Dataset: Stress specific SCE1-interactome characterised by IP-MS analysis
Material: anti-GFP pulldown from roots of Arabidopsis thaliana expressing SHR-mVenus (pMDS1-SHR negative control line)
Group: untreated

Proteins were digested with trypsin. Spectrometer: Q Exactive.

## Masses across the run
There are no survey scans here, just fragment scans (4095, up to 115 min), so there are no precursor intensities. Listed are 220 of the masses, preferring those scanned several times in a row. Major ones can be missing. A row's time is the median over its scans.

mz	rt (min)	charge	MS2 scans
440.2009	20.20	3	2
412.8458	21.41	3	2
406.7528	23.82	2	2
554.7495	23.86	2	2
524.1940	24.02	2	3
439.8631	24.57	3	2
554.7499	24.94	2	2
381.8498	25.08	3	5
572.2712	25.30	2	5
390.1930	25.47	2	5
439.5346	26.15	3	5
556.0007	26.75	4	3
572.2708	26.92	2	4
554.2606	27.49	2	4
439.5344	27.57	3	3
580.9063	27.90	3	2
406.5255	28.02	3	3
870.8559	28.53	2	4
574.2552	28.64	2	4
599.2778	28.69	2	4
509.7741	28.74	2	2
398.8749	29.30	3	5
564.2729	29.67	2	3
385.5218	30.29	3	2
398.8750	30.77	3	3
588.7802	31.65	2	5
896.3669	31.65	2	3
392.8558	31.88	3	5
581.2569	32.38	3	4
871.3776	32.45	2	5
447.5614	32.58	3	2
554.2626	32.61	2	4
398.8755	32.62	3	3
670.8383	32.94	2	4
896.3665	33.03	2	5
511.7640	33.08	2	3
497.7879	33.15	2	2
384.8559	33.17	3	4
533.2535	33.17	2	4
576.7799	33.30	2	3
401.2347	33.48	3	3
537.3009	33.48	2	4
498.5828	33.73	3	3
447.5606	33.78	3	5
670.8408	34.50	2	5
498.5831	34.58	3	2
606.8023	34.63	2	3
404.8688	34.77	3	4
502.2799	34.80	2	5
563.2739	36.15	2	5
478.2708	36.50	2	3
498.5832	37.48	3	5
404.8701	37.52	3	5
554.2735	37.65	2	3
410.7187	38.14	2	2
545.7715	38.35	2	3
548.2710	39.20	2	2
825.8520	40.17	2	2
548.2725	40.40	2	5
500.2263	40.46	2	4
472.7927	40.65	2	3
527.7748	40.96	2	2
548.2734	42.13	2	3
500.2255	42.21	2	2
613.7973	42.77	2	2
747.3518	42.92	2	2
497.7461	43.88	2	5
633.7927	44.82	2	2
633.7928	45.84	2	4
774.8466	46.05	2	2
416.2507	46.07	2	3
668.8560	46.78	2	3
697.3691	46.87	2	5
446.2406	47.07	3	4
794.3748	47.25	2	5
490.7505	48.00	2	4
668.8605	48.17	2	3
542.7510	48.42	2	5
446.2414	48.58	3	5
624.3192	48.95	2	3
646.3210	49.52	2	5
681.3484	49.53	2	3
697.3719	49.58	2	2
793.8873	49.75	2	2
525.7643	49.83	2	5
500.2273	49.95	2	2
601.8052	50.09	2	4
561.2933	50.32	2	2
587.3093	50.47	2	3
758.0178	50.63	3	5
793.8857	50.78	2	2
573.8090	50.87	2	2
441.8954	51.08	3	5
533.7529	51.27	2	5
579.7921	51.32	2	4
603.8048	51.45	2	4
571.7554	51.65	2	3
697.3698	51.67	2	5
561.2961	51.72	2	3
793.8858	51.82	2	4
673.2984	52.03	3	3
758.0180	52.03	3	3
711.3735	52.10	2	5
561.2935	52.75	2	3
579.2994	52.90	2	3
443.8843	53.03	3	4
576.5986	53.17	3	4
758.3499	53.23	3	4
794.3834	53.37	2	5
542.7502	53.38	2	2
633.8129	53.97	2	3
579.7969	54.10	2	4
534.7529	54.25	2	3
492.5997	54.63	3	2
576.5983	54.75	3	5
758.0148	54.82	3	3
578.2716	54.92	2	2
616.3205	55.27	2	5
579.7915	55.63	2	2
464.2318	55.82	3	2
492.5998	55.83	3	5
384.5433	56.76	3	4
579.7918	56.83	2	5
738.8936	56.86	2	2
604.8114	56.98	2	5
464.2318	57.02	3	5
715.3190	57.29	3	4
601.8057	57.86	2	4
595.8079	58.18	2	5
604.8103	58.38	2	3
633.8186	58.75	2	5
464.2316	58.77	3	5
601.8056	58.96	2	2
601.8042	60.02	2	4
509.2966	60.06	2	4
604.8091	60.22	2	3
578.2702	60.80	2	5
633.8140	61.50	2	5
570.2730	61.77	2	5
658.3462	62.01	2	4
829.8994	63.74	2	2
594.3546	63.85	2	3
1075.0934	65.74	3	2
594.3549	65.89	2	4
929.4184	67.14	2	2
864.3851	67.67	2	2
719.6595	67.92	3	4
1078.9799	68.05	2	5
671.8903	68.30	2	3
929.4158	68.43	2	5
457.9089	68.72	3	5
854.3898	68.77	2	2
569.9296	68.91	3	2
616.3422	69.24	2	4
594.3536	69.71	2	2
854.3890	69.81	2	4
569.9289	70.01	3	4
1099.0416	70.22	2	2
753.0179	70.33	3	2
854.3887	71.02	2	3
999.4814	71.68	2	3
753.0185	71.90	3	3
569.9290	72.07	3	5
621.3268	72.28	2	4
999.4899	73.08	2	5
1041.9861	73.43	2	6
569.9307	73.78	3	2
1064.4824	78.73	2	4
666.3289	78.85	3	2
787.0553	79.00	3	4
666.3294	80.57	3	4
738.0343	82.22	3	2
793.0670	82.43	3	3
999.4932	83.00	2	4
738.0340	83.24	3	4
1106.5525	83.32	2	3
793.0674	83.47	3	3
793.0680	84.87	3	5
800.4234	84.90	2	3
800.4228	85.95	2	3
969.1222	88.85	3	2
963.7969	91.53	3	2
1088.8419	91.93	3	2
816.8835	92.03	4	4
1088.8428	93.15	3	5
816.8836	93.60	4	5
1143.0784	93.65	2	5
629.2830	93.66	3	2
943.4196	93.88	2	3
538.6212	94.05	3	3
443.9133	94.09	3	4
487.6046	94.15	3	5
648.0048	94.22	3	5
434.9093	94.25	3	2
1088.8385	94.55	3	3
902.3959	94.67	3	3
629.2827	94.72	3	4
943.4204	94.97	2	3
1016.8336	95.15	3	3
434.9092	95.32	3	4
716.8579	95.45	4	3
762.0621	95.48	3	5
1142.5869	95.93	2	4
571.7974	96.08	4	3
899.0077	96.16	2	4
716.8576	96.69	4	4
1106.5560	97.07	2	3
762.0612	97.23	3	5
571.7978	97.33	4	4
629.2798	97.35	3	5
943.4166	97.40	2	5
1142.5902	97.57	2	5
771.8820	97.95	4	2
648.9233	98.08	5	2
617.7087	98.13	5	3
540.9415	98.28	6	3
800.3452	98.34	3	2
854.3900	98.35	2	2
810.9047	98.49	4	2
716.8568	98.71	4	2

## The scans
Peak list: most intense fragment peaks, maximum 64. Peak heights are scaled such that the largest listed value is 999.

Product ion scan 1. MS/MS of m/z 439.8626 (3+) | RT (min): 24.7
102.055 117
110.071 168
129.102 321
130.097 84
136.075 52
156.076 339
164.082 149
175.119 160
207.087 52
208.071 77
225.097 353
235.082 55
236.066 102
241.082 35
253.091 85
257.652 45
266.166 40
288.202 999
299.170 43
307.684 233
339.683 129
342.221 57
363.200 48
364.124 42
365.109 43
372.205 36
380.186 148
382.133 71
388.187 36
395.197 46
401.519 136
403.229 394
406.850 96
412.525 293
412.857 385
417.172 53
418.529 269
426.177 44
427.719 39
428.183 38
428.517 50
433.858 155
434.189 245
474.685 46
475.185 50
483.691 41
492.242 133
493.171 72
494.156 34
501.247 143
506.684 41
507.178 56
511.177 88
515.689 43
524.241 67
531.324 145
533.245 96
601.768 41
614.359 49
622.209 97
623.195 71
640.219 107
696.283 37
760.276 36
What it could be:
  N(deam)HEEEM(ox)KDLR | near certain, 99%
Protein: Keratin, type I cytoskeletal 10 (KRT10, P13645, Homo sapiens) (or a close relative), a common contaminant
What each peak is:
ion	m/z
Imm-E	102.055
Imm-H	110.071
y1+	175.119
a2+	225.097
b2-H2O+	235.082
b2-NH3+	236.066
b2+	253.091
y4-NH3++	257.652
y4++	266.166
y2+	288.202
y5-CH4SO++	307.684
y5++	339.683
b3-H2O+	364.124
b3-NH3+	365.109
b3+	382.133
y6-H2O++	395.197
y9+++	401.519
y3+	403.229
parent-CH4SO+++	418.529
parent-H2O+++	433.858
parent-NH3+++	434.189
b4-H2O+	493.171
y8-CH4SO++	501.247
b8-H2O++	506.684
b8-NH3++	507.178
b4+	511.177
b8++	515.689
y8-H2O++	524.241
y4+	531.324
y8++	533.245
y5-CH4SO+	614.359
b5-H2O+	622.209
b5-NH3+	623.195
b5+	640.219

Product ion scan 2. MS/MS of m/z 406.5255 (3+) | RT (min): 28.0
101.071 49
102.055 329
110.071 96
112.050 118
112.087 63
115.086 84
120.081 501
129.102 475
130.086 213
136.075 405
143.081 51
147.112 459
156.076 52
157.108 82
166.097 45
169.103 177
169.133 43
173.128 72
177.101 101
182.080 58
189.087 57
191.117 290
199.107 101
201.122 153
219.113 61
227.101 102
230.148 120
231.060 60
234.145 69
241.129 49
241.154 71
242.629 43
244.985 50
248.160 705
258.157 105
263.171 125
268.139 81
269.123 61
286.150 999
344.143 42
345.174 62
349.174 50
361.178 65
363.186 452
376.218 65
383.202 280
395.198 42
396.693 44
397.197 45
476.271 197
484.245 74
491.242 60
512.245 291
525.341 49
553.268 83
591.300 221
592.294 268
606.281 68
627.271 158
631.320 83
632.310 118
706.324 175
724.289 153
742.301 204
What it could be:
  REPEDDIDTK | near certain, 99%
Protein: Nucleolin 1 (NUCL1, Q9FVQ1)
What each peak is:
ion	m/z
Imm-E	102.055
Imm-R-NH3	112.087
y1-H2O+	129.102
y1-NH3+	130.086
y1+	147.112
int(EP-CO)	199.107
int(EP)	227.101
y2-H2O+	230.148
int(DD)	231.060
y2+	248.160
a2+	258.157
b2-H2O+	268.139
b2-NH3+	269.123
b2+	286.150
int(DDI)	344.143
y3-H2O+	345.174
y3+	363.186
b3+	383.202
y4+	476.271
a4+	484.245
b4+	512.245
y5+	591.300
b5+	627.271
y6+	706.324
b6-H2O+	724.289
b6+	742.301

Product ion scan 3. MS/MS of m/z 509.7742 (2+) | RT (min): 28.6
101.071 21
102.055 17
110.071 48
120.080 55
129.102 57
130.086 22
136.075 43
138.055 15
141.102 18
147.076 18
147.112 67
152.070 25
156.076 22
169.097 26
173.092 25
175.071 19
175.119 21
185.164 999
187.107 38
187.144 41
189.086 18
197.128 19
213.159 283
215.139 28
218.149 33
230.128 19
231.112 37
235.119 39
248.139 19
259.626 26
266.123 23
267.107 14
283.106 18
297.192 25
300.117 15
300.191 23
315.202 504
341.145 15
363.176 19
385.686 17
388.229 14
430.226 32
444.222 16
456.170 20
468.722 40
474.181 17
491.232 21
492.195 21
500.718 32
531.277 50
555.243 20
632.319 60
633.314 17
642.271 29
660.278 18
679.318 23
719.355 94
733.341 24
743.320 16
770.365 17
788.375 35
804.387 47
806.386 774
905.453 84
What it could be:
  LVSSTTDPAK | near certain, 99%
Protein: Transcription initiation factor TFIID subunit 2 (TAF2, Q8LPF0)
What each peak is:
ion	m/z
y1-H2O+	129.102
y1-NH3+	130.086
int(PA-CO)	141.102
int(SS-CO)	147.076
y1+	147.112
int(PA)	169.097
int(SS)	175.071
a2+	185.164
int(VS)	187.107
int(ST)	189.086
b2+	213.159
y2+	218.149
y3-H2O+	297.192
b3+	300.191
y3+	315.202
y4+	430.226
y9-H2O++	444.222
y5+	531.277
y6+	632.319
y6+ 13C	633.314
y7+	719.355
y8-H2O+	788.375
y8+	806.386
y9+	905.453

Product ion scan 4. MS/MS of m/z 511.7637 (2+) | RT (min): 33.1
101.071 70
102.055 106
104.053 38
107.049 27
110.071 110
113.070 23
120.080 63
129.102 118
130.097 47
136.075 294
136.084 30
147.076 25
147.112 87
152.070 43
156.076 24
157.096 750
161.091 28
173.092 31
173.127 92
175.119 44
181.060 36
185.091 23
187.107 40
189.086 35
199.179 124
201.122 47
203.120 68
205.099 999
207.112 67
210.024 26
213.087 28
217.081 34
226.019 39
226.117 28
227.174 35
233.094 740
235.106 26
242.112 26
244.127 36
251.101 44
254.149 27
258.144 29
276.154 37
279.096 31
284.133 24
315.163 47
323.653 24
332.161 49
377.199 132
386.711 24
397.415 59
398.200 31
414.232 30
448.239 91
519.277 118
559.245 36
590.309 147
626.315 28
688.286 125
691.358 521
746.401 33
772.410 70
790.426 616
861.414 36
What it could be:
  TMVTAAATEK | near certain, 99%
Protein: Protein SHORT-ROOT (SHR, Q9SZF7)
What each peak is:
ion	m/z
Imm-E	102.055
Imm-M	104.053
y1-H2O+	129.102
y1+	147.112
int(TA)	173.092
int(VT-CO)	173.127
int(VT)	201.122
a2+	205.099
int(TAA-H2O)	226.117
b2+	233.094
int(TAA)	244.127
y2-H2O+	258.144
y2+	276.154
int(TAAA)	315.163
b3+	332.161
y3+	377.199
y8-H2O++	386.711
y4+	448.239
y5+	519.277
y6+	590.309
y7+	691.358
y8-H2O+	772.410
y8+	790.426

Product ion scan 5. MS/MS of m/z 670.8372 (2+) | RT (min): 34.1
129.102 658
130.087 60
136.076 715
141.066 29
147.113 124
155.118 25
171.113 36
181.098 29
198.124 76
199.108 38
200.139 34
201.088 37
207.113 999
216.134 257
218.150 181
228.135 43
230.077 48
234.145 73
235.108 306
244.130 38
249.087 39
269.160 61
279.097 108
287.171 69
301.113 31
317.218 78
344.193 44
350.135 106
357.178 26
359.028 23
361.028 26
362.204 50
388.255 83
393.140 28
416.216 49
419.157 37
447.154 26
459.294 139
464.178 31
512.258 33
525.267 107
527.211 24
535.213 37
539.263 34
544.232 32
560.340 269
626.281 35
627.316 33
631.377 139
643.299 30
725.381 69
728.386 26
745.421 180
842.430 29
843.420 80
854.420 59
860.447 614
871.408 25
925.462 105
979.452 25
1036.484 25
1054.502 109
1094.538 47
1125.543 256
What it could be:
  SKAEAESLYQSK | near certain, 99%
Protein: Keratin, type II cytoskeletal 1 (KRT1, P04264, Homo sapiens) (or a close relative), a common contaminant
What each peak is:
ion	m/z
y1-H2O+	129.102
y1-NH3+	130.087
Imm-Y	136.076
y1+	147.113
b2-H2O+	198.124
b2-NH3+	199.108
b2+	216.134
y2+	234.145
b3-H2O+	269.160
b3+	287.171
y3-H2O+	344.193
y3+	362.204
b4+	416.216
y4+	525.267
y11++	627.316
y6+	725.381
y7+	854.420
y8+	925.462
y9-H2O+	1036.484
y9+	1054.502
y10+	1125.543

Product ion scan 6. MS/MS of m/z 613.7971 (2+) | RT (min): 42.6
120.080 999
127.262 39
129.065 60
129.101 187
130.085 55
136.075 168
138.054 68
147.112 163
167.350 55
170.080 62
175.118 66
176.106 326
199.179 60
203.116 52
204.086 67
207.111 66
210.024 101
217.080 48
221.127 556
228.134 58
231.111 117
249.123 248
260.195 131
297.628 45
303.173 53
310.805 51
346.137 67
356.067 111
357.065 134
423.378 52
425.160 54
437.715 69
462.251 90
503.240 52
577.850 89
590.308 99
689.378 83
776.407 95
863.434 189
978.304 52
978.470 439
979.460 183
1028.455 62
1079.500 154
What it could be:
  FTDSSVQSDIK | near certain, 99%
Protein: Heat shock 70 kDa protein 3 (HSP70-3, O65719)
What each peak is:
ion	m/z
Imm-F	120.080
y1-H2O+	129.101
y1-NH3+	130.085
y1+	147.112
int(TD)	217.080
a2+	221.127
int(VQ)	228.134
b2-H2O+	231.111
b2+	249.123
y2+	260.195
b3-H2O+	346.137
y4+	462.251
y5+	590.308
y6+	689.378
y7+	776.407
y8+	863.434
y9+	978.470
y9+ 13C	979.460
y10+	1079.500

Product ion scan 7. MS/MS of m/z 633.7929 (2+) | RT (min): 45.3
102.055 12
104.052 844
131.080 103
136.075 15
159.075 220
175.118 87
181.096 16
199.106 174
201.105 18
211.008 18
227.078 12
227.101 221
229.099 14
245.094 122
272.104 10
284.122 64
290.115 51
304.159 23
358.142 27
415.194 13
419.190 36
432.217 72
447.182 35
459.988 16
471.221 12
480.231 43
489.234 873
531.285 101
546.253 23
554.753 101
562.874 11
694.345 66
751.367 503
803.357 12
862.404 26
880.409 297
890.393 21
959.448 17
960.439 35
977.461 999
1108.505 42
What it could be:
  SAMPEGYVQER | near certain, 99%
Protein: Green fluorescent protein (GFP, P42212, Aequorea victoria)
What each peak is:
ion	m/z
Imm-E	102.055
Imm-M	104.052
a2+	131.080
Imm-Y	136.075
b2+	159.075
y1+	175.118
int(PE-CO)	199.106
int(MP-CO)	201.105
int(PE)	227.101
int(MP)	229.099
b3-H2O+	272.104
int(PEG)	284.122
b3+	290.115
y2+	304.159
int(MPE)	358.142
y3-NH3+	415.194
y3+	432.217
int(PEGY)	447.182
y8-H2O++	480.231
y8++	489.234
y4+	531.285
int(PEGYV)	546.253
y9++	554.753
y5+	694.345
y6+	751.367
y7-H2O+	862.404
y7+	880.409
y8-H2O+	959.448
y8-NH3+	960.439
y8+	977.461
y9+	1108.505

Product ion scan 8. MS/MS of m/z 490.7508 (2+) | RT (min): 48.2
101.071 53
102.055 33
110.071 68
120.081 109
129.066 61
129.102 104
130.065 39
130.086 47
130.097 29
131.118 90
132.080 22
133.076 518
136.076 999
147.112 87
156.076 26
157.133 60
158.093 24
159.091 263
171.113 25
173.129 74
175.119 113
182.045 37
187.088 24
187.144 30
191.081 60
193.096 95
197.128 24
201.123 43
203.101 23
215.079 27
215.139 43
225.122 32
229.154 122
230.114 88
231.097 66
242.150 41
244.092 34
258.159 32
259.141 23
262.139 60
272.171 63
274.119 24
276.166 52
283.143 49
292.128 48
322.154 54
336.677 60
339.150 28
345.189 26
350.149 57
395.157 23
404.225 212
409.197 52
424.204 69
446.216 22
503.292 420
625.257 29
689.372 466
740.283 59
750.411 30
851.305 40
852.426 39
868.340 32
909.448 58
What it could be:
  AGYWVQTR | near certain, 99%
Protein: Lectin-like protein At3g16530 (At3g16530, Q9LK72)
What each peak is:
ion	m/z
a2+	101.071
b2+	129.066
Imm-Y	136.076
y1-NH3+	158.093
Imm-W	159.091
y1+	175.119
int(QT)	230.114
y2-H2O+	258.159
y2-NH3+	259.141
b3-H2O+	274.119
y2+	276.166
b3+	292.128
int(YW-CO)	322.154
y5-NH3++	336.677
y5++	345.189
int(YW)	350.149
y3+	404.225
y4+	503.292
y5+	689.372
y7+	909.448

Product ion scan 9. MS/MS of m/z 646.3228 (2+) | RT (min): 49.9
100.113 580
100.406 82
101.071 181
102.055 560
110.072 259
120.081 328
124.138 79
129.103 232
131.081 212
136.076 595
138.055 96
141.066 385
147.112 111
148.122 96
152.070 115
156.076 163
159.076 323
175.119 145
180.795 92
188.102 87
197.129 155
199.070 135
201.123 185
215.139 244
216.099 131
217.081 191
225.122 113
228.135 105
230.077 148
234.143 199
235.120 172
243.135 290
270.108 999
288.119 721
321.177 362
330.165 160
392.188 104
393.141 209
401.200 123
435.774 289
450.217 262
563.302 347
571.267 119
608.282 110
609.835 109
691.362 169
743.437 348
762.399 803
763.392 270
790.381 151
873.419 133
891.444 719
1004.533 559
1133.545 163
What it could be:
  ASELEAQLESSK | near certain, 99%
Protein: COP1-interactive protein 1 (CIP1, F4JZY1)
What each peak is:
ion	m/z
Imm-Q	101.071
Imm-E	102.055
y1-H2O+	129.103
a2+	131.081
b2-H2O+	141.066
y1+	147.112
b2+	159.076
int(SE-H2O)	199.070
int(EL-CO)	215.139
int(SE)	217.081
int(EL-H2O)	225.122
y2+	234.143
int(EL)	243.135
b3-H2O+	270.108
b3+	288.119
y3+	321.177
int(SEL)	330.165
b4+	401.200
y4+	450.217
y5+	563.302
y6+	691.362
y7+	762.399
y7+ 13C	763.392
y8-H2O+	873.419
y8+	891.444
y9+	1004.533
y10+	1133.545

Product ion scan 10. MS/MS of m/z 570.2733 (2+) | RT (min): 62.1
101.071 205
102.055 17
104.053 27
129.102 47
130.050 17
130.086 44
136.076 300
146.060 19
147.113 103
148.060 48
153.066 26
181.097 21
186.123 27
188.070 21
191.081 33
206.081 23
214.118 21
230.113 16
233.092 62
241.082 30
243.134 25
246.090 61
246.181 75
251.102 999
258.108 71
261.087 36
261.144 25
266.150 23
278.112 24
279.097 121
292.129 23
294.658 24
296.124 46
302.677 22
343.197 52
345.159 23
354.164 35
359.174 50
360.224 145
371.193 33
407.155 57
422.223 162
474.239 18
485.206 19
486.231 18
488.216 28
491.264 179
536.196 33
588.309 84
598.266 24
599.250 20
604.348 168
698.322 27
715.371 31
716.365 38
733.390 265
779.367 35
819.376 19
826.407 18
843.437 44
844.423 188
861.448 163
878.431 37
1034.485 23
What it could be:
  DYQELMNVK | near certain, 99%
Protein: Keratin, type II cytoskeletal 2 epidermal (KRT2, P35908, Homo sapiens) (or a close relative), a common contaminant
What each peak is:
ion	m/z
Imm-Q	101.071
Imm-E	102.055
Imm-M	104.053
y1-H2O+	129.102
y1-NH3+	130.086
Imm-Y	136.076
y1+	147.113
int(NV-CO)	186.123
int(NV)	214.118
int(QE-CO)	230.113
int(EL)	243.134
int(MN)	246.090
y2+	246.181
a2+	251.102
int(QE)	258.108
b2-H2O+	261.087
b2+	279.097
int(YQ)	292.129
y5++	302.677
y3-NH3+	343.197
int(MNV)	345.159
int(LMN)	359.174
y3+	360.224
int(QEL)	371.193
b3+	407.155
y7-H2O++	422.223
y4-NH3+	474.239
int(ELMN)	488.216
y4+	491.264
b4+	536.196
y5+	604.348
y6-NH3+	716.365
y6+	733.390
y7-H2O+	843.437
y7-NH3+	844.423
y7+	861.448

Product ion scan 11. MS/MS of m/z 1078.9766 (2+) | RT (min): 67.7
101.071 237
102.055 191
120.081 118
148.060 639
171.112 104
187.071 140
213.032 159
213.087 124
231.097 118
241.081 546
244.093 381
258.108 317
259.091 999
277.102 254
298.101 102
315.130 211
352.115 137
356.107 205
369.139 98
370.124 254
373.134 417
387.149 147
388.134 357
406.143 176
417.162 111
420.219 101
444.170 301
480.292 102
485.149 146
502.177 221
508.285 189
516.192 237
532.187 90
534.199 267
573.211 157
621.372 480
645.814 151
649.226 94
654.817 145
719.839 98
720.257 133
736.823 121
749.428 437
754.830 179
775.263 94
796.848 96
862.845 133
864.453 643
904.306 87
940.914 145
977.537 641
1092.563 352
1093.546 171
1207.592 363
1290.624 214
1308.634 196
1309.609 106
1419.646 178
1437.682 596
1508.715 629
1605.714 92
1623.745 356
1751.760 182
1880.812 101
What it could be:
  VALSHLQDIDDTEADQEEE | near certain, 99%
Protein: Ankyrin-like protein (T18B16.120, O49673)
What each peak is:
ion	m/z
Imm-Q	101.071
Imm-E	102.055
y1+	148.060
b2+	171.112
int(AD)	187.071
int(TE-H2O)	213.087
int(TE)	231.097
int(QD)	244.093
int(QE)	258.108
y2-H2O+	259.091
y2+	277.102
int(ADQ)	315.130
int(QEE-H2O)	369.139
int(DQE)	373.134
int(QEE)	387.149
y3-H2O+	388.134
y3+	406.143
int(DTEA)	417.162
int(EADQ)	444.170
a5+	480.292
int(DQEE)	502.177
b5+	508.285
y4-H2O+	516.192
y4+	534.199
b6+	621.372
b12-H2O++	645.814
y5+	649.226
b12++	654.817
y6+	720.257
b7+	749.428
b8+	864.453
b17++	940.914
b9+	977.537
b10+	1092.563
b11+	1207.592
b12-H2O+	1290.624
b12+	1308.634
b13+	1437.682
b14+	1508.715
b15-H2O+	1605.714
b15+	1623.745

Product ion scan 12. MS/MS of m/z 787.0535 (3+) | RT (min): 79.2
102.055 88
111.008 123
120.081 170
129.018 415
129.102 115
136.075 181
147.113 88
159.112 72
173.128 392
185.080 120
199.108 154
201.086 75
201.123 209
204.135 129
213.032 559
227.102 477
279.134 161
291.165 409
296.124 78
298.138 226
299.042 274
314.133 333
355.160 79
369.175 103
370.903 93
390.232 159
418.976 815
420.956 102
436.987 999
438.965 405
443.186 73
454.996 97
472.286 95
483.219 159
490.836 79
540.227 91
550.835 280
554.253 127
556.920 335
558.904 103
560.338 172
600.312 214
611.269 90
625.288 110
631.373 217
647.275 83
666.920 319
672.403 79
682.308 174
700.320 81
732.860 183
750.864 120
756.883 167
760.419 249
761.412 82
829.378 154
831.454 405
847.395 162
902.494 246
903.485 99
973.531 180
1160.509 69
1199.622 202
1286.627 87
What it could be:
  SIDGGAAAGFPESPEAAAEAGLVSGK | near certain, 99%
Protein: Phospholipase D alpha 1 (PLDALPHA1, Q38882)
What each peak is:
ion	m/z
Imm-E	102.055
Imm-F	120.081
y1-H2O+	129.102
y1+	147.113
a2+	173.128
b2+	201.123
y2+	204.135
y3+	291.165
int(PES-H2O)	296.124
b3-H2O+	298.138
int(PES)	314.133
b4-H2O+	355.160
int(PEAA)	369.175
y4+	390.232
b6-H2O+	483.219
int(PESPE)	540.227
b7-H2O+	554.253
y6+	560.338
y13++	600.312
int(PESPEA)	611.269
b8-H2O+	625.288
y7+	631.373
b9-H2O+	682.308
b9+	700.320
y16++	756.883
y8+	760.419
y8+ 13C	761.412
b10-H2O+	829.378
y9+	831.454
b10+	847.395
y10+	902.494
y10+ 13C	903.485
y11+	973.531
b13+	1160.509
y13+	1199.622

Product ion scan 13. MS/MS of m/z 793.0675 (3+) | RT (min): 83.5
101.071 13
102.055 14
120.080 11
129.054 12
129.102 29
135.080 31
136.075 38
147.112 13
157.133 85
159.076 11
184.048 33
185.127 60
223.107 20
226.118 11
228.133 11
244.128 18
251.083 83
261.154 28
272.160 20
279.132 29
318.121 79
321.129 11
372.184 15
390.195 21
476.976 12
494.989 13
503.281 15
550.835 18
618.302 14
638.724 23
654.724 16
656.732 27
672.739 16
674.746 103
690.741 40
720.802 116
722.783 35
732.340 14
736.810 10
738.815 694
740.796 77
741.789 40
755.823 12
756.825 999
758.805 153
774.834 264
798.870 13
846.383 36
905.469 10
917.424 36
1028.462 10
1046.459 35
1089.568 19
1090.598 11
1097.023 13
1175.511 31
What it could be:
  LASYLDKVQALEEANNDLENK | very likely, 90%
Protein: Keratin, type I cytoskeletal 9 (KRT9, P35527, Homo sapiens) (or a close relative), a common contaminant
What each peak is:
ion	m/z
Imm-Q	101.071
Imm-E	102.055
y1-H2O+	129.102
Imm-Y	136.075
y1+	147.112
a2+	157.133
b2+	185.127
y2-NH3+	244.128
y2+	261.154
b3+	272.160
y3-H2O+	372.184
y3+	390.195
y4+	503.281
y5+	618.302
y6+	732.340
y7+	846.383
y8+	917.424
y9-H2O+	1028.462
y9+	1046.459
b10+	1089.568
y19++	1097.023
y10+	1175.511

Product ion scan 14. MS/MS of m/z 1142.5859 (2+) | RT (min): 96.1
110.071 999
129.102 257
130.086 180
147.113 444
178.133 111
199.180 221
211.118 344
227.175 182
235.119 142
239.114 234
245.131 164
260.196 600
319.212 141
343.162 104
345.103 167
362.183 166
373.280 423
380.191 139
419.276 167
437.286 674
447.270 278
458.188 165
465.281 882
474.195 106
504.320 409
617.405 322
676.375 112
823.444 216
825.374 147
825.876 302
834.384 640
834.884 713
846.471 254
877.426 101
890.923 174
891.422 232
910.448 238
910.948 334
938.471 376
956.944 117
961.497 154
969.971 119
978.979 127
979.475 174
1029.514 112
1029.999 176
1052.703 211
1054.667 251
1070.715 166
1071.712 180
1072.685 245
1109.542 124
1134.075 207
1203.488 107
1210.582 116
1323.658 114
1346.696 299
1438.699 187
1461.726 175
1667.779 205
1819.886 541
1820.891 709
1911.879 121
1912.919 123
What it could be:
  IITHPNFN(deam)GNTLDNDIMLIK | near certain, 99%
Protein: Trypsin (P00761, Sus scrofa), a common contaminant
What each peak is:
ion	m/z
Imm-H	110.071
y1-H2O+	129.102
y1-NH3+	130.086
y1+	147.113
a2+	199.180
int(TH-CO)	211.118
b2+	227.175
int(HP)	235.119
int(TH)	239.114
int(IM)	245.131
y2+	260.196
int(LDN)	343.162
int(DND)	345.103
y3+	373.280
a4+	437.286
b4-H2O+	447.270
int(LDND)	458.188
b4+	465.281
int(PNFN(deam))	474.195
y4+	504.320
y5+	617.405
b6+	676.375
b7+	823.444
b15-H2O++	825.374
b15-NH3++	825.876
b15++	834.384
b15++ 13C	834.884
y7+	846.471
b16++	890.923
b16++ 13C	891.422
y16++	910.448
y16++ 13C	910.948
b8+	938.471
y8+	961.497
y17-H2O++	969.971
y17++	978.979
y17++ 13C	979.475
b10+	1109.542
parent-NH3++	1134.075
b11+	1210.582
b12+	1323.658
y12+	1346.696
b13+	1438.699
y13+	1461.726
b15+	1667.779
y16+	1819.886
y16+ 13C	1820.891
b17+	1911.879

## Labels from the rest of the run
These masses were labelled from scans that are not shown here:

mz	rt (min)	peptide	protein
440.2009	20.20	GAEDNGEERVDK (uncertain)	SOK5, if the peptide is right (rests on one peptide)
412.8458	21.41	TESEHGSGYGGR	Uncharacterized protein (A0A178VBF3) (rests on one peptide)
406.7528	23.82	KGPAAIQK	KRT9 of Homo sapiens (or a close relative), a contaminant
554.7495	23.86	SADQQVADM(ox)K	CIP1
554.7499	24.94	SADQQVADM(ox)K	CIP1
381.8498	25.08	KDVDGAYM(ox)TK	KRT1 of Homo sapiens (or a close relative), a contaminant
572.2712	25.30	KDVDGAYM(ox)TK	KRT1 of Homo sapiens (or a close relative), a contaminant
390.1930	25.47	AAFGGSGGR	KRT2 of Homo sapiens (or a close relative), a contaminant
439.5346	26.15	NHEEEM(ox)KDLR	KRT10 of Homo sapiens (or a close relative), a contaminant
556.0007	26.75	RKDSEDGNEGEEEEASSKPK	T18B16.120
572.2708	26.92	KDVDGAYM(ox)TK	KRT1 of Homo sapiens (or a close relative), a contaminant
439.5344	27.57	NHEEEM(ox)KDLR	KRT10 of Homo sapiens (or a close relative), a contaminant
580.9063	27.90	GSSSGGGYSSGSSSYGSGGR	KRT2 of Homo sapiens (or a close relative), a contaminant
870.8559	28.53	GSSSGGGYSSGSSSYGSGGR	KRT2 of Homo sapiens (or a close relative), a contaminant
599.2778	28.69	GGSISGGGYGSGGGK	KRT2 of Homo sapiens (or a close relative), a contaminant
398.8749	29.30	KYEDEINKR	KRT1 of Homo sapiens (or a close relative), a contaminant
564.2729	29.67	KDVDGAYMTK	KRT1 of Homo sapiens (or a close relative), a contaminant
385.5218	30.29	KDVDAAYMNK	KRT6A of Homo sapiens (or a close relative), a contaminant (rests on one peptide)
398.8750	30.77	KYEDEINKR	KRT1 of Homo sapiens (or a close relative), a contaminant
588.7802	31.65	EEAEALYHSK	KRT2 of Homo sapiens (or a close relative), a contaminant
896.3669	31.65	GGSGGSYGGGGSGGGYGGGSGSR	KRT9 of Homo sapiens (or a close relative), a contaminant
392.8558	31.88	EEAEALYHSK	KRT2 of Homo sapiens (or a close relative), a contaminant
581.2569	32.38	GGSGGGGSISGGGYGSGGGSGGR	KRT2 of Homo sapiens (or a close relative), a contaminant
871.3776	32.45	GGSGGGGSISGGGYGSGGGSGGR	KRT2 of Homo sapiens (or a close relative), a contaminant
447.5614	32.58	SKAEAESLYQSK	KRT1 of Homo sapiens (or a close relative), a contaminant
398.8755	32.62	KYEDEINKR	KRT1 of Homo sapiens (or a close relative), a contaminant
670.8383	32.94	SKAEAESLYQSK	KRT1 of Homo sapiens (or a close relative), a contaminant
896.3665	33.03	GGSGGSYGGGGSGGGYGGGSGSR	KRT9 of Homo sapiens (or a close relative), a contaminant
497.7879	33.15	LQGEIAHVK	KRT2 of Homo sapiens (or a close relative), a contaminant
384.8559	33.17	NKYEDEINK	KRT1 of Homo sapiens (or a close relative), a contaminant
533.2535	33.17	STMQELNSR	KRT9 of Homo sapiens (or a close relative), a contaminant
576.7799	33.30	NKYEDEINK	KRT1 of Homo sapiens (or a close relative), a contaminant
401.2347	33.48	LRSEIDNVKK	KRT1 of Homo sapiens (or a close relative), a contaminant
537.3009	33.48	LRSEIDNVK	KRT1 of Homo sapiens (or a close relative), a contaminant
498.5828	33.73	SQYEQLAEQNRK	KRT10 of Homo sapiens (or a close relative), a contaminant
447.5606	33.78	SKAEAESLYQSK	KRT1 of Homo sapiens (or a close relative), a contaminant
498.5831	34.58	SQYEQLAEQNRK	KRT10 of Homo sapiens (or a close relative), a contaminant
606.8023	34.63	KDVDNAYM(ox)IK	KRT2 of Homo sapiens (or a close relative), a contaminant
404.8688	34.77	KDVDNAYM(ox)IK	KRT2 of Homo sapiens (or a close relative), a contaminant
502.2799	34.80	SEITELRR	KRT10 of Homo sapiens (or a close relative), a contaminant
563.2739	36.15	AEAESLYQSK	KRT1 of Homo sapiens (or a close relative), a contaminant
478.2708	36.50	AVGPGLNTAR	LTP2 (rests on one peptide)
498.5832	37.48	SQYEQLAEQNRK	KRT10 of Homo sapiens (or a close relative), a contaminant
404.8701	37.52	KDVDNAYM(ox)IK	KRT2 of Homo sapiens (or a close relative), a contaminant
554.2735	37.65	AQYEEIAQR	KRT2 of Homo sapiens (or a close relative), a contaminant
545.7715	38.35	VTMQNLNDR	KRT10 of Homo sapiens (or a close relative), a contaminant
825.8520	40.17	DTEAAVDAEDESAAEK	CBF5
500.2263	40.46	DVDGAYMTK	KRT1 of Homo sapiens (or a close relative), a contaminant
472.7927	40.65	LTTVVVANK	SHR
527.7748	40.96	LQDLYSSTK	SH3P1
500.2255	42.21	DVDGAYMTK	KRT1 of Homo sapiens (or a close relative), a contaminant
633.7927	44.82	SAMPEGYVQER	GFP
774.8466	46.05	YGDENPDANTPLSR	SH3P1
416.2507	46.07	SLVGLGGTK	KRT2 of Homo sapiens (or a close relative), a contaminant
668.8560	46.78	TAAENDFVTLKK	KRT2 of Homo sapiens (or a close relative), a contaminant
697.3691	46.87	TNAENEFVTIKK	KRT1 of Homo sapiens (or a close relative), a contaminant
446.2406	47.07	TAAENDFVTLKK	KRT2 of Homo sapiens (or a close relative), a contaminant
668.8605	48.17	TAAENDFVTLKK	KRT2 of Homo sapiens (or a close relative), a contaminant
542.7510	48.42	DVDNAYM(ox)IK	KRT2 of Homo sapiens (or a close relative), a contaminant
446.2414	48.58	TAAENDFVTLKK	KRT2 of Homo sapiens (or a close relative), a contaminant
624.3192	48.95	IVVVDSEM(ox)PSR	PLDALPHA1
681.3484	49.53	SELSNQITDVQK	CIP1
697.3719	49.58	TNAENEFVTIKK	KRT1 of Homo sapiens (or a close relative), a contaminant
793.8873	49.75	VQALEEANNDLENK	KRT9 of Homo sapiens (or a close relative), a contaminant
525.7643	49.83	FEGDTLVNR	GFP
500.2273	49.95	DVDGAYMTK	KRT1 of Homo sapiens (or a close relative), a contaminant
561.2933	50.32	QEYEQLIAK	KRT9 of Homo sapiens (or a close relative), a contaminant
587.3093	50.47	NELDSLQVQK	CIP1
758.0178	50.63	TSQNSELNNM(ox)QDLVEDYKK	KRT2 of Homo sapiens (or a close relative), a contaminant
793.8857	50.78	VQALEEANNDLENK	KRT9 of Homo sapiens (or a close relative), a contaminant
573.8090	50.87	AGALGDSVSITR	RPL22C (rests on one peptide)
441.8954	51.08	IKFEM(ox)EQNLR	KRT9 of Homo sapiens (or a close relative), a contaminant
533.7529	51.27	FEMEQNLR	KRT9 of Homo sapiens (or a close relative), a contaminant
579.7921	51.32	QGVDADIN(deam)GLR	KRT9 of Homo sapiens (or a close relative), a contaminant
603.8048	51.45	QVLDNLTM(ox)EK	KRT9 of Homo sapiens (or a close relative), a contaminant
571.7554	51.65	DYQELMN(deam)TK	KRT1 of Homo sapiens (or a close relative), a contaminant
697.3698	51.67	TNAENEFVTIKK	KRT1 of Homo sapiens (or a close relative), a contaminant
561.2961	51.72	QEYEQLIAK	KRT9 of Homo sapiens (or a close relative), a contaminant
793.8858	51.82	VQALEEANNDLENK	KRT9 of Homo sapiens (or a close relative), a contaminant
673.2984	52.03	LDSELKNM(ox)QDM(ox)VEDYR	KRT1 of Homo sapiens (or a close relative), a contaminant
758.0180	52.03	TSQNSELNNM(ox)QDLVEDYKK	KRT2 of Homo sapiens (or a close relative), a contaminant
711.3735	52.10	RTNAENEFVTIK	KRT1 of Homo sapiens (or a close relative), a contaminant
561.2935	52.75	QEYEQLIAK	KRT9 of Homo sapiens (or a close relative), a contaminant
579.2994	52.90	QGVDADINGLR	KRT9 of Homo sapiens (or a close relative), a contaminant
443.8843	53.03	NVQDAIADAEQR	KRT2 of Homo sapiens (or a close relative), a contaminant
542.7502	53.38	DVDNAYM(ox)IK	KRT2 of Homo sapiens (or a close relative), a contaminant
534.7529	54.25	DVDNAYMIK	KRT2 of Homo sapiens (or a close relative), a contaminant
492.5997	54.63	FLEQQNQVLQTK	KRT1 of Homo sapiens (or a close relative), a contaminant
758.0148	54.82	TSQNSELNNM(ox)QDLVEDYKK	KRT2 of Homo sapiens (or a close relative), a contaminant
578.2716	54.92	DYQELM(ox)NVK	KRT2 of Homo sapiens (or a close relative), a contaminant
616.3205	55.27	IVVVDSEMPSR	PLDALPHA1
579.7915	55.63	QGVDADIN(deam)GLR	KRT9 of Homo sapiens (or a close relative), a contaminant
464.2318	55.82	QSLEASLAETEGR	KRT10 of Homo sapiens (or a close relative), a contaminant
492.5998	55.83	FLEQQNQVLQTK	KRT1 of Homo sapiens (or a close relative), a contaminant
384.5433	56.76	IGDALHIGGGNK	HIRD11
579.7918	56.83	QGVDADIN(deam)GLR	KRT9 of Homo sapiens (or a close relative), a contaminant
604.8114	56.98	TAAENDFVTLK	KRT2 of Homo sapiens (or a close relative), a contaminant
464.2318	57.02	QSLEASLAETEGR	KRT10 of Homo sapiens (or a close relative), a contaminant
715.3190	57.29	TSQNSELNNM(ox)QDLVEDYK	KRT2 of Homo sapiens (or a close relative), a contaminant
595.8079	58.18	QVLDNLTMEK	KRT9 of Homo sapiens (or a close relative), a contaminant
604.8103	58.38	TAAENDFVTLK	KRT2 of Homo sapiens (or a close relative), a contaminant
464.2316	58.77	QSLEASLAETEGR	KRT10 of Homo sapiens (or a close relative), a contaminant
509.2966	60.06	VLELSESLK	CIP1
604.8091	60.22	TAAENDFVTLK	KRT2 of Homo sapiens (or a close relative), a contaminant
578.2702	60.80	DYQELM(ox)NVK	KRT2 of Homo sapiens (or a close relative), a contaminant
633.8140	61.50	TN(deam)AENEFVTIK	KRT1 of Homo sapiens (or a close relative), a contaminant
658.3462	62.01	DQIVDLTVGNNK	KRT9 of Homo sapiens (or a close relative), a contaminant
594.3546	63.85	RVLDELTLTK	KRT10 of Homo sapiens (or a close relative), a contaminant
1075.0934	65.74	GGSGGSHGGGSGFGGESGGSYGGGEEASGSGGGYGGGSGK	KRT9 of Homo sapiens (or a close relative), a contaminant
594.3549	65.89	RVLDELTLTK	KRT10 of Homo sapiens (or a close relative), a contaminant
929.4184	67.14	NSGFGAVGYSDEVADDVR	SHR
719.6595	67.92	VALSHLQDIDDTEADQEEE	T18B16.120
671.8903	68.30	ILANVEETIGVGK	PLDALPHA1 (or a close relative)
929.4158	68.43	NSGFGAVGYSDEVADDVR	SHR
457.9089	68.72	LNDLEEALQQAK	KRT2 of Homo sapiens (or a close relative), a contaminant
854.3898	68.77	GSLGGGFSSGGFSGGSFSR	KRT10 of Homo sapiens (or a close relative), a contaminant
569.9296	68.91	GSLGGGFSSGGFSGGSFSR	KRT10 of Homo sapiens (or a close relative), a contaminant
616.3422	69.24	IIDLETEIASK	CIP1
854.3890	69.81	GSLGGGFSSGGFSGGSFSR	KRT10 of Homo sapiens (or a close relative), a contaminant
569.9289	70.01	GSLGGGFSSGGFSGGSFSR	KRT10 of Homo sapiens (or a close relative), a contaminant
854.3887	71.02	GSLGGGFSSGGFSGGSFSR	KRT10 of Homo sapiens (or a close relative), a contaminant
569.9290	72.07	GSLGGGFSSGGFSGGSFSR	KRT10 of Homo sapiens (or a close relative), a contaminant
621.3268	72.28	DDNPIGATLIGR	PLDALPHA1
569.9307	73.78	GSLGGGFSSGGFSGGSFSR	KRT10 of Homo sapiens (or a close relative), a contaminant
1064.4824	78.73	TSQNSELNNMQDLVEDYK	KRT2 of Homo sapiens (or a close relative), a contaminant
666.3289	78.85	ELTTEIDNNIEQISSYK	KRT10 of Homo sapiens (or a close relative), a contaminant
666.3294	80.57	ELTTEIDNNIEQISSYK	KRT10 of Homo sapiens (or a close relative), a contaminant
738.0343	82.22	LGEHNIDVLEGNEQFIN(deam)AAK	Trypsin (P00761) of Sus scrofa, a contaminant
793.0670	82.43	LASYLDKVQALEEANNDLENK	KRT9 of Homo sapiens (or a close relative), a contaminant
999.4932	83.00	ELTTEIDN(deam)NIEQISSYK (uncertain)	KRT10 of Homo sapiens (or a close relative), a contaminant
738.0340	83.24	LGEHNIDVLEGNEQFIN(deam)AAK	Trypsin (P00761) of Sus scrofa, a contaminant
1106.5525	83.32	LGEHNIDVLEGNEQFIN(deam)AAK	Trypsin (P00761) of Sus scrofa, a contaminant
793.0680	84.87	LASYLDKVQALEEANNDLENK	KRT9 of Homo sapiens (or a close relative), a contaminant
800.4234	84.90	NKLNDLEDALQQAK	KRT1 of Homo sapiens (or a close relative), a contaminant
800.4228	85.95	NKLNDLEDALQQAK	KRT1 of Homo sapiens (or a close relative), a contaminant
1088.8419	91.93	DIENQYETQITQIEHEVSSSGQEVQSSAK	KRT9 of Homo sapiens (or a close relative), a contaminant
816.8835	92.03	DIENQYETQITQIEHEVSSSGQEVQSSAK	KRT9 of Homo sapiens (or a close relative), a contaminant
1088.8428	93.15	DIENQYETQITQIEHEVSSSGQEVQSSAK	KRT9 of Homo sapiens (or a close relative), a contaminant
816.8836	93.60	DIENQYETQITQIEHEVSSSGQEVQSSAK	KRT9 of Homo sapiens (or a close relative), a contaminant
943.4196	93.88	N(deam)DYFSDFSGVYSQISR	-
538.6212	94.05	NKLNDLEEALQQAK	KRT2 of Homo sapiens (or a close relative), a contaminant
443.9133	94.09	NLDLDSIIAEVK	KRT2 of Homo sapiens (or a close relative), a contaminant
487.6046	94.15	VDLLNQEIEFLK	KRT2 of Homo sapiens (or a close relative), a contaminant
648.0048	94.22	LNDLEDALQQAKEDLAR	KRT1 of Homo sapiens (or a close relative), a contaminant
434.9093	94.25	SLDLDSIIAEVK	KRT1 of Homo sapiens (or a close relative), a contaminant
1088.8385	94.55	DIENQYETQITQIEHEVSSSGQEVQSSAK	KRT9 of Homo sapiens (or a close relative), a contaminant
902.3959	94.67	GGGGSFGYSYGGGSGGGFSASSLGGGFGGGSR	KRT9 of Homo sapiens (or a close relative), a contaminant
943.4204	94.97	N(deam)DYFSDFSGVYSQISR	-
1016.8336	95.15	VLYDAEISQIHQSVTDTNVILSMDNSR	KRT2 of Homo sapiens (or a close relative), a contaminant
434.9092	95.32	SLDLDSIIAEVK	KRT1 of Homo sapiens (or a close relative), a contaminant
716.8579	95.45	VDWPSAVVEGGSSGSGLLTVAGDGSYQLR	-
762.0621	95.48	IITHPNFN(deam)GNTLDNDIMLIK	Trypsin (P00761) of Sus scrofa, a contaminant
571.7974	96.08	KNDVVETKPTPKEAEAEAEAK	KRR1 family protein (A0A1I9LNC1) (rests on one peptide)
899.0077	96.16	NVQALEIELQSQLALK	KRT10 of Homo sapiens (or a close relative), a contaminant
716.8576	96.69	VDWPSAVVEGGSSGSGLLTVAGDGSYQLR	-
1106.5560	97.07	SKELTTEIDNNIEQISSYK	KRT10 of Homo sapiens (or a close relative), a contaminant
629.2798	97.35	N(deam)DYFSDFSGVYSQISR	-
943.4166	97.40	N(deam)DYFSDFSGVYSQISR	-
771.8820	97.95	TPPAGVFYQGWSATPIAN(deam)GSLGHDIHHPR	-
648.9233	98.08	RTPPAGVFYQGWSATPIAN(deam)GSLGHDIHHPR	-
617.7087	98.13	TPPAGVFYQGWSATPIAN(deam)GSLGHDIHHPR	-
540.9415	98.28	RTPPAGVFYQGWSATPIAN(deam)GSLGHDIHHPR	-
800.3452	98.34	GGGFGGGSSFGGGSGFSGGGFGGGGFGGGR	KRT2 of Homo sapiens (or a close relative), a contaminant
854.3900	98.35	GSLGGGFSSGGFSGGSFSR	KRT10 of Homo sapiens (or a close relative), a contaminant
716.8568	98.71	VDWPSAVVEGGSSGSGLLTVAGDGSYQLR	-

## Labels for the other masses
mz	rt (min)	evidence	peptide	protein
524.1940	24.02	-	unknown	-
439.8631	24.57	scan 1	N(deam)HEEEM(ox)KDLR	KRT10 of Homo sapiens (or a close relative), a contaminant
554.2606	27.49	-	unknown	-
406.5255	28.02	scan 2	REPEDDIDTK	NUCL1
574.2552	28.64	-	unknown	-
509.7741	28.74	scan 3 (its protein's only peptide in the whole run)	LVSSTTDPAK	TAF2 (rests on one peptide)
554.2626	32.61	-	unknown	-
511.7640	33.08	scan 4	TMVTAAATEK	SHR
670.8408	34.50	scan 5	SKAEAESLYQSK	KRT1 of Homo sapiens (or a close relative), a contaminant
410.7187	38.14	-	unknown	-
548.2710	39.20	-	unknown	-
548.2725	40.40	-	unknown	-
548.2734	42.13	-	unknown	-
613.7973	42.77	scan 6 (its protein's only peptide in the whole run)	FTDSSVQSDIK	HSP70-3 (rests on one peptide)
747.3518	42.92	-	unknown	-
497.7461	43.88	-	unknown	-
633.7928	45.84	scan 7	SAMPEGYVQER	GFP
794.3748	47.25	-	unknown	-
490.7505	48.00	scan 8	AGYWVQTR	At3g16530
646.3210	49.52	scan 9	ASELEAQLESSK	CIP1
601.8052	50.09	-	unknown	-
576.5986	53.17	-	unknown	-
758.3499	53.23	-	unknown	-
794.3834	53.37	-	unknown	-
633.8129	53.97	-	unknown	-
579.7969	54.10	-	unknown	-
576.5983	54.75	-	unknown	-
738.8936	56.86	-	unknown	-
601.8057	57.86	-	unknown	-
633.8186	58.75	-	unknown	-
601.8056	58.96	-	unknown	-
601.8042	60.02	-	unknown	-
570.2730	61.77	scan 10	DYQELMNVK	KRT2 of Homo sapiens (or a close relative), a contaminant
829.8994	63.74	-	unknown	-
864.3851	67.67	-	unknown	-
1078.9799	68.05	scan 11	VALSHLQDIDDTEADQEEE	T18B16.120
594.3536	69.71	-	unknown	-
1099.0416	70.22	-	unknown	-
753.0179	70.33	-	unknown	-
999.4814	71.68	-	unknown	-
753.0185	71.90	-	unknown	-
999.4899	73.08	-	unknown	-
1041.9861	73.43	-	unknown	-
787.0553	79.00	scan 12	SIDGGAAAGFPESPEAAAEAGLVSGK	PLDALPHA1
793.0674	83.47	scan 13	LASYLDKVQALEEANNDLENK	KRT9 of Homo sapiens (or a close relative), a contaminant
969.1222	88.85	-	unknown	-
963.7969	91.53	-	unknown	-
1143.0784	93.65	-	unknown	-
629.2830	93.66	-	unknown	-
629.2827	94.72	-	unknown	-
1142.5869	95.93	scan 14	IITHPNFN(deam)GNTLDNDIMLIK	Trypsin (P00761) of Sus scrofa, a contaminant
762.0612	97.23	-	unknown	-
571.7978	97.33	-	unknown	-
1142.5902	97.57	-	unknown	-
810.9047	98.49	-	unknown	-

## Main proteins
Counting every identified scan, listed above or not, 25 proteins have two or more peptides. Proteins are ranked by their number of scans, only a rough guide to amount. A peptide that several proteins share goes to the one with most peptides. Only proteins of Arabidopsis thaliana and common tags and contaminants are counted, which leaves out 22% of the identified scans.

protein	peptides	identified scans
Keratin, type II cytoskeletal 1 (KRT1, P04264, Homo sapiens), a common contaminant	43	903
Keratin, type I cytoskeletal 10 (KRT10, P13645, Homo sapiens), a common contaminant	24	480
Trypsin (P00761, Sus scrofa), a common contaminant	4	435
Keratin, type II cytoskeletal 2 epidermal (KRT2, P35908, Homo sapiens), a common contaminant	32	391
Keratin, type I cytoskeletal 9 (KRT9, P35527, Homo sapiens), a common contaminant	25	327
Green fluorescent protein (GFP, P42212, Aequorea victoria)	4	67
COP1-interactive protein 1 (CIP1, F4JZY1)	23	42
Phospholipase D alpha 1 (PLDALPHA1, Q38882)	5	23
Protein SHORT-ROOT (SHR, Q9SZF7)	7	22
Ankyrin-like protein (T18B16.120, O49673)	4	15
H/ACA ribonucleoprotein complex subunit 4 (CBF5, Q9LD90)	8	12
Lectin-like protein At3g16530 (At3g16530, Q9LK72)	3	8
Nucleolin 1 (NUCL1, Q9FVQ1)	4	6
Dehydrin HIRD11 (HIRD11, Q9SLJ2)	2	6
SH3 domain-containing protein 1 (SH3P1, Q9C865)	3	5
Heat shock 70 kDa protein BIP1 (BIP1, Q9LKR3) (or a close relative)	3	4
Exocyst complex component SEC3A (SEC3A, Q9SX85) (or a close relative)	3	3
ADP,ATP carrier protein 1, mitochondrial (AAC1, P31167)	3	3
Actin-7 (ACT7, P53492) (or a close relative)	2	3
Plant UBX domain-containing protein 10 (PUX10, Q9M0N1)	2	2
Glyceraldehyde-3-phosphate dehydrogenase GAPC2, cytosolic (GAPC2, Q9FX54) (or a close relative)	2	2
RNA-binding motif protein 25 (RBM25, Q8VY15)	2	2
SAP domain-containing protein (C24_LOCUS20727, A0A5S9Y107)	2	2
Pre-mRNA-splicing factor (At3g49601, B3H6J5)	2	2
Similarity to unknown protein (Q9FGG0)	2	2

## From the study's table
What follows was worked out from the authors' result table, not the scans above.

SCE1-mVenus pull-downs compared with VAM3 and SHR control pull-downs from Arabidopsis thaliana roots

SCE1 is the single SUMO E2 conjugating enzyme in Arabidopsis. It receives SUMO from the E1 activating enzyme and transfers it to target proteins. Here SCE1 was expressed from its own promoter and genomic sequence with C-terminal mVenus and 3xHA tags. It was immunoprecipitated with anti-GFP beads under non-denaturing conditions from untreated roots. As a control, the same pull-down was run on lines expressing two SUMO-unrelated proteins tagged in the same vector: the vacuolar SNARE VAM3 and the transcription factor SHORT-ROOT.

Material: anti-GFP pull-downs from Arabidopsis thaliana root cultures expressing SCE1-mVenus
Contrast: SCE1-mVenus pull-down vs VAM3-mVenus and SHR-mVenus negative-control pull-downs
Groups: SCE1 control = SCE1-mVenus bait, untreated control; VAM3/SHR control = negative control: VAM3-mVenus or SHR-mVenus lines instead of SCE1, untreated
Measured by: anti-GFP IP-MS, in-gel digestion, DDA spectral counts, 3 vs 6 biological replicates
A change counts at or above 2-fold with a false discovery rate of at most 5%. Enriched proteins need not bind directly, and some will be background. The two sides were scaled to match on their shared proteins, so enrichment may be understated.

Of 403 proteins tested, 19 were enriched.

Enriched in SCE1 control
CAT3, Catalase-3 — 27×
EIF4A1, Eukaryotic initiation factor 4A-1 — 13×
BGLU23, Beta-glucosidase 23 — 9.3×
RPL9B, Large ribosomal subunit protein uL6z/uL6y — 9.3×
MS1, 5-methyltetrahydropteroyltriglutamate--homocysteine methyltransferase 1 — 8×
A1/A3/A4/…, Elongation factor 1-alpha 1 — 5.9×
HSP70-1, Heat shock 70 kDa protein 1 — 4.6×

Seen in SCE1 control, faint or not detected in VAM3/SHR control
GSTF2, Glutathione S-transferase F2 — 3/3 replicates
GSTF7, Glutathione S-transferase F7 — 3/3 replicates
At3g51660, LS1-like protein — 3/3 replicates
SUMO2, Small ubiquitin-related modifier 2 — 3/3 replicates
SAE2, SUMO-activating enzyme subunit 2 — 3/3 replicates
ENO2, Bifunctional enolase 2/transcriptional activator — 3/3 replicates
METK4, S-adenosylmethionine synthase 4 — 3/3 replicates
HSP90-2, Heat shock protein 90-2 — 3/3 replicates
SUS1, Sucrose synthase 1 — 3/3 replicates
SAE1B-1/SAE1B-2, SUMO-activating enzyme subunit 1B-1 — 3/3 replicates
APX1, L-ascorbate peroxidase — 3/3 replicates
SCE1, SUMO-conjugating enzyme SCE1 — 3/3 replicates

SUMO2 and both subunits of the SUMO-activating enzyme, SAE1B and SAE2, were detected only with the SCE1 bait, which fits the E1-to-E2 handoff of SUMO. Most other enriched proteins are highly abundant enzymes and chaperones, such as catalase-3, elongation factor 1-alpha, HSP70, HSP90, enolase and sucrose synthase. These often bind beads nonspecifically, though several are also reported SUMO targets. The control pull-downs recovered fewer proteins overall, so a protein not detected in the controls is not necessarily a specific SCE1 partner.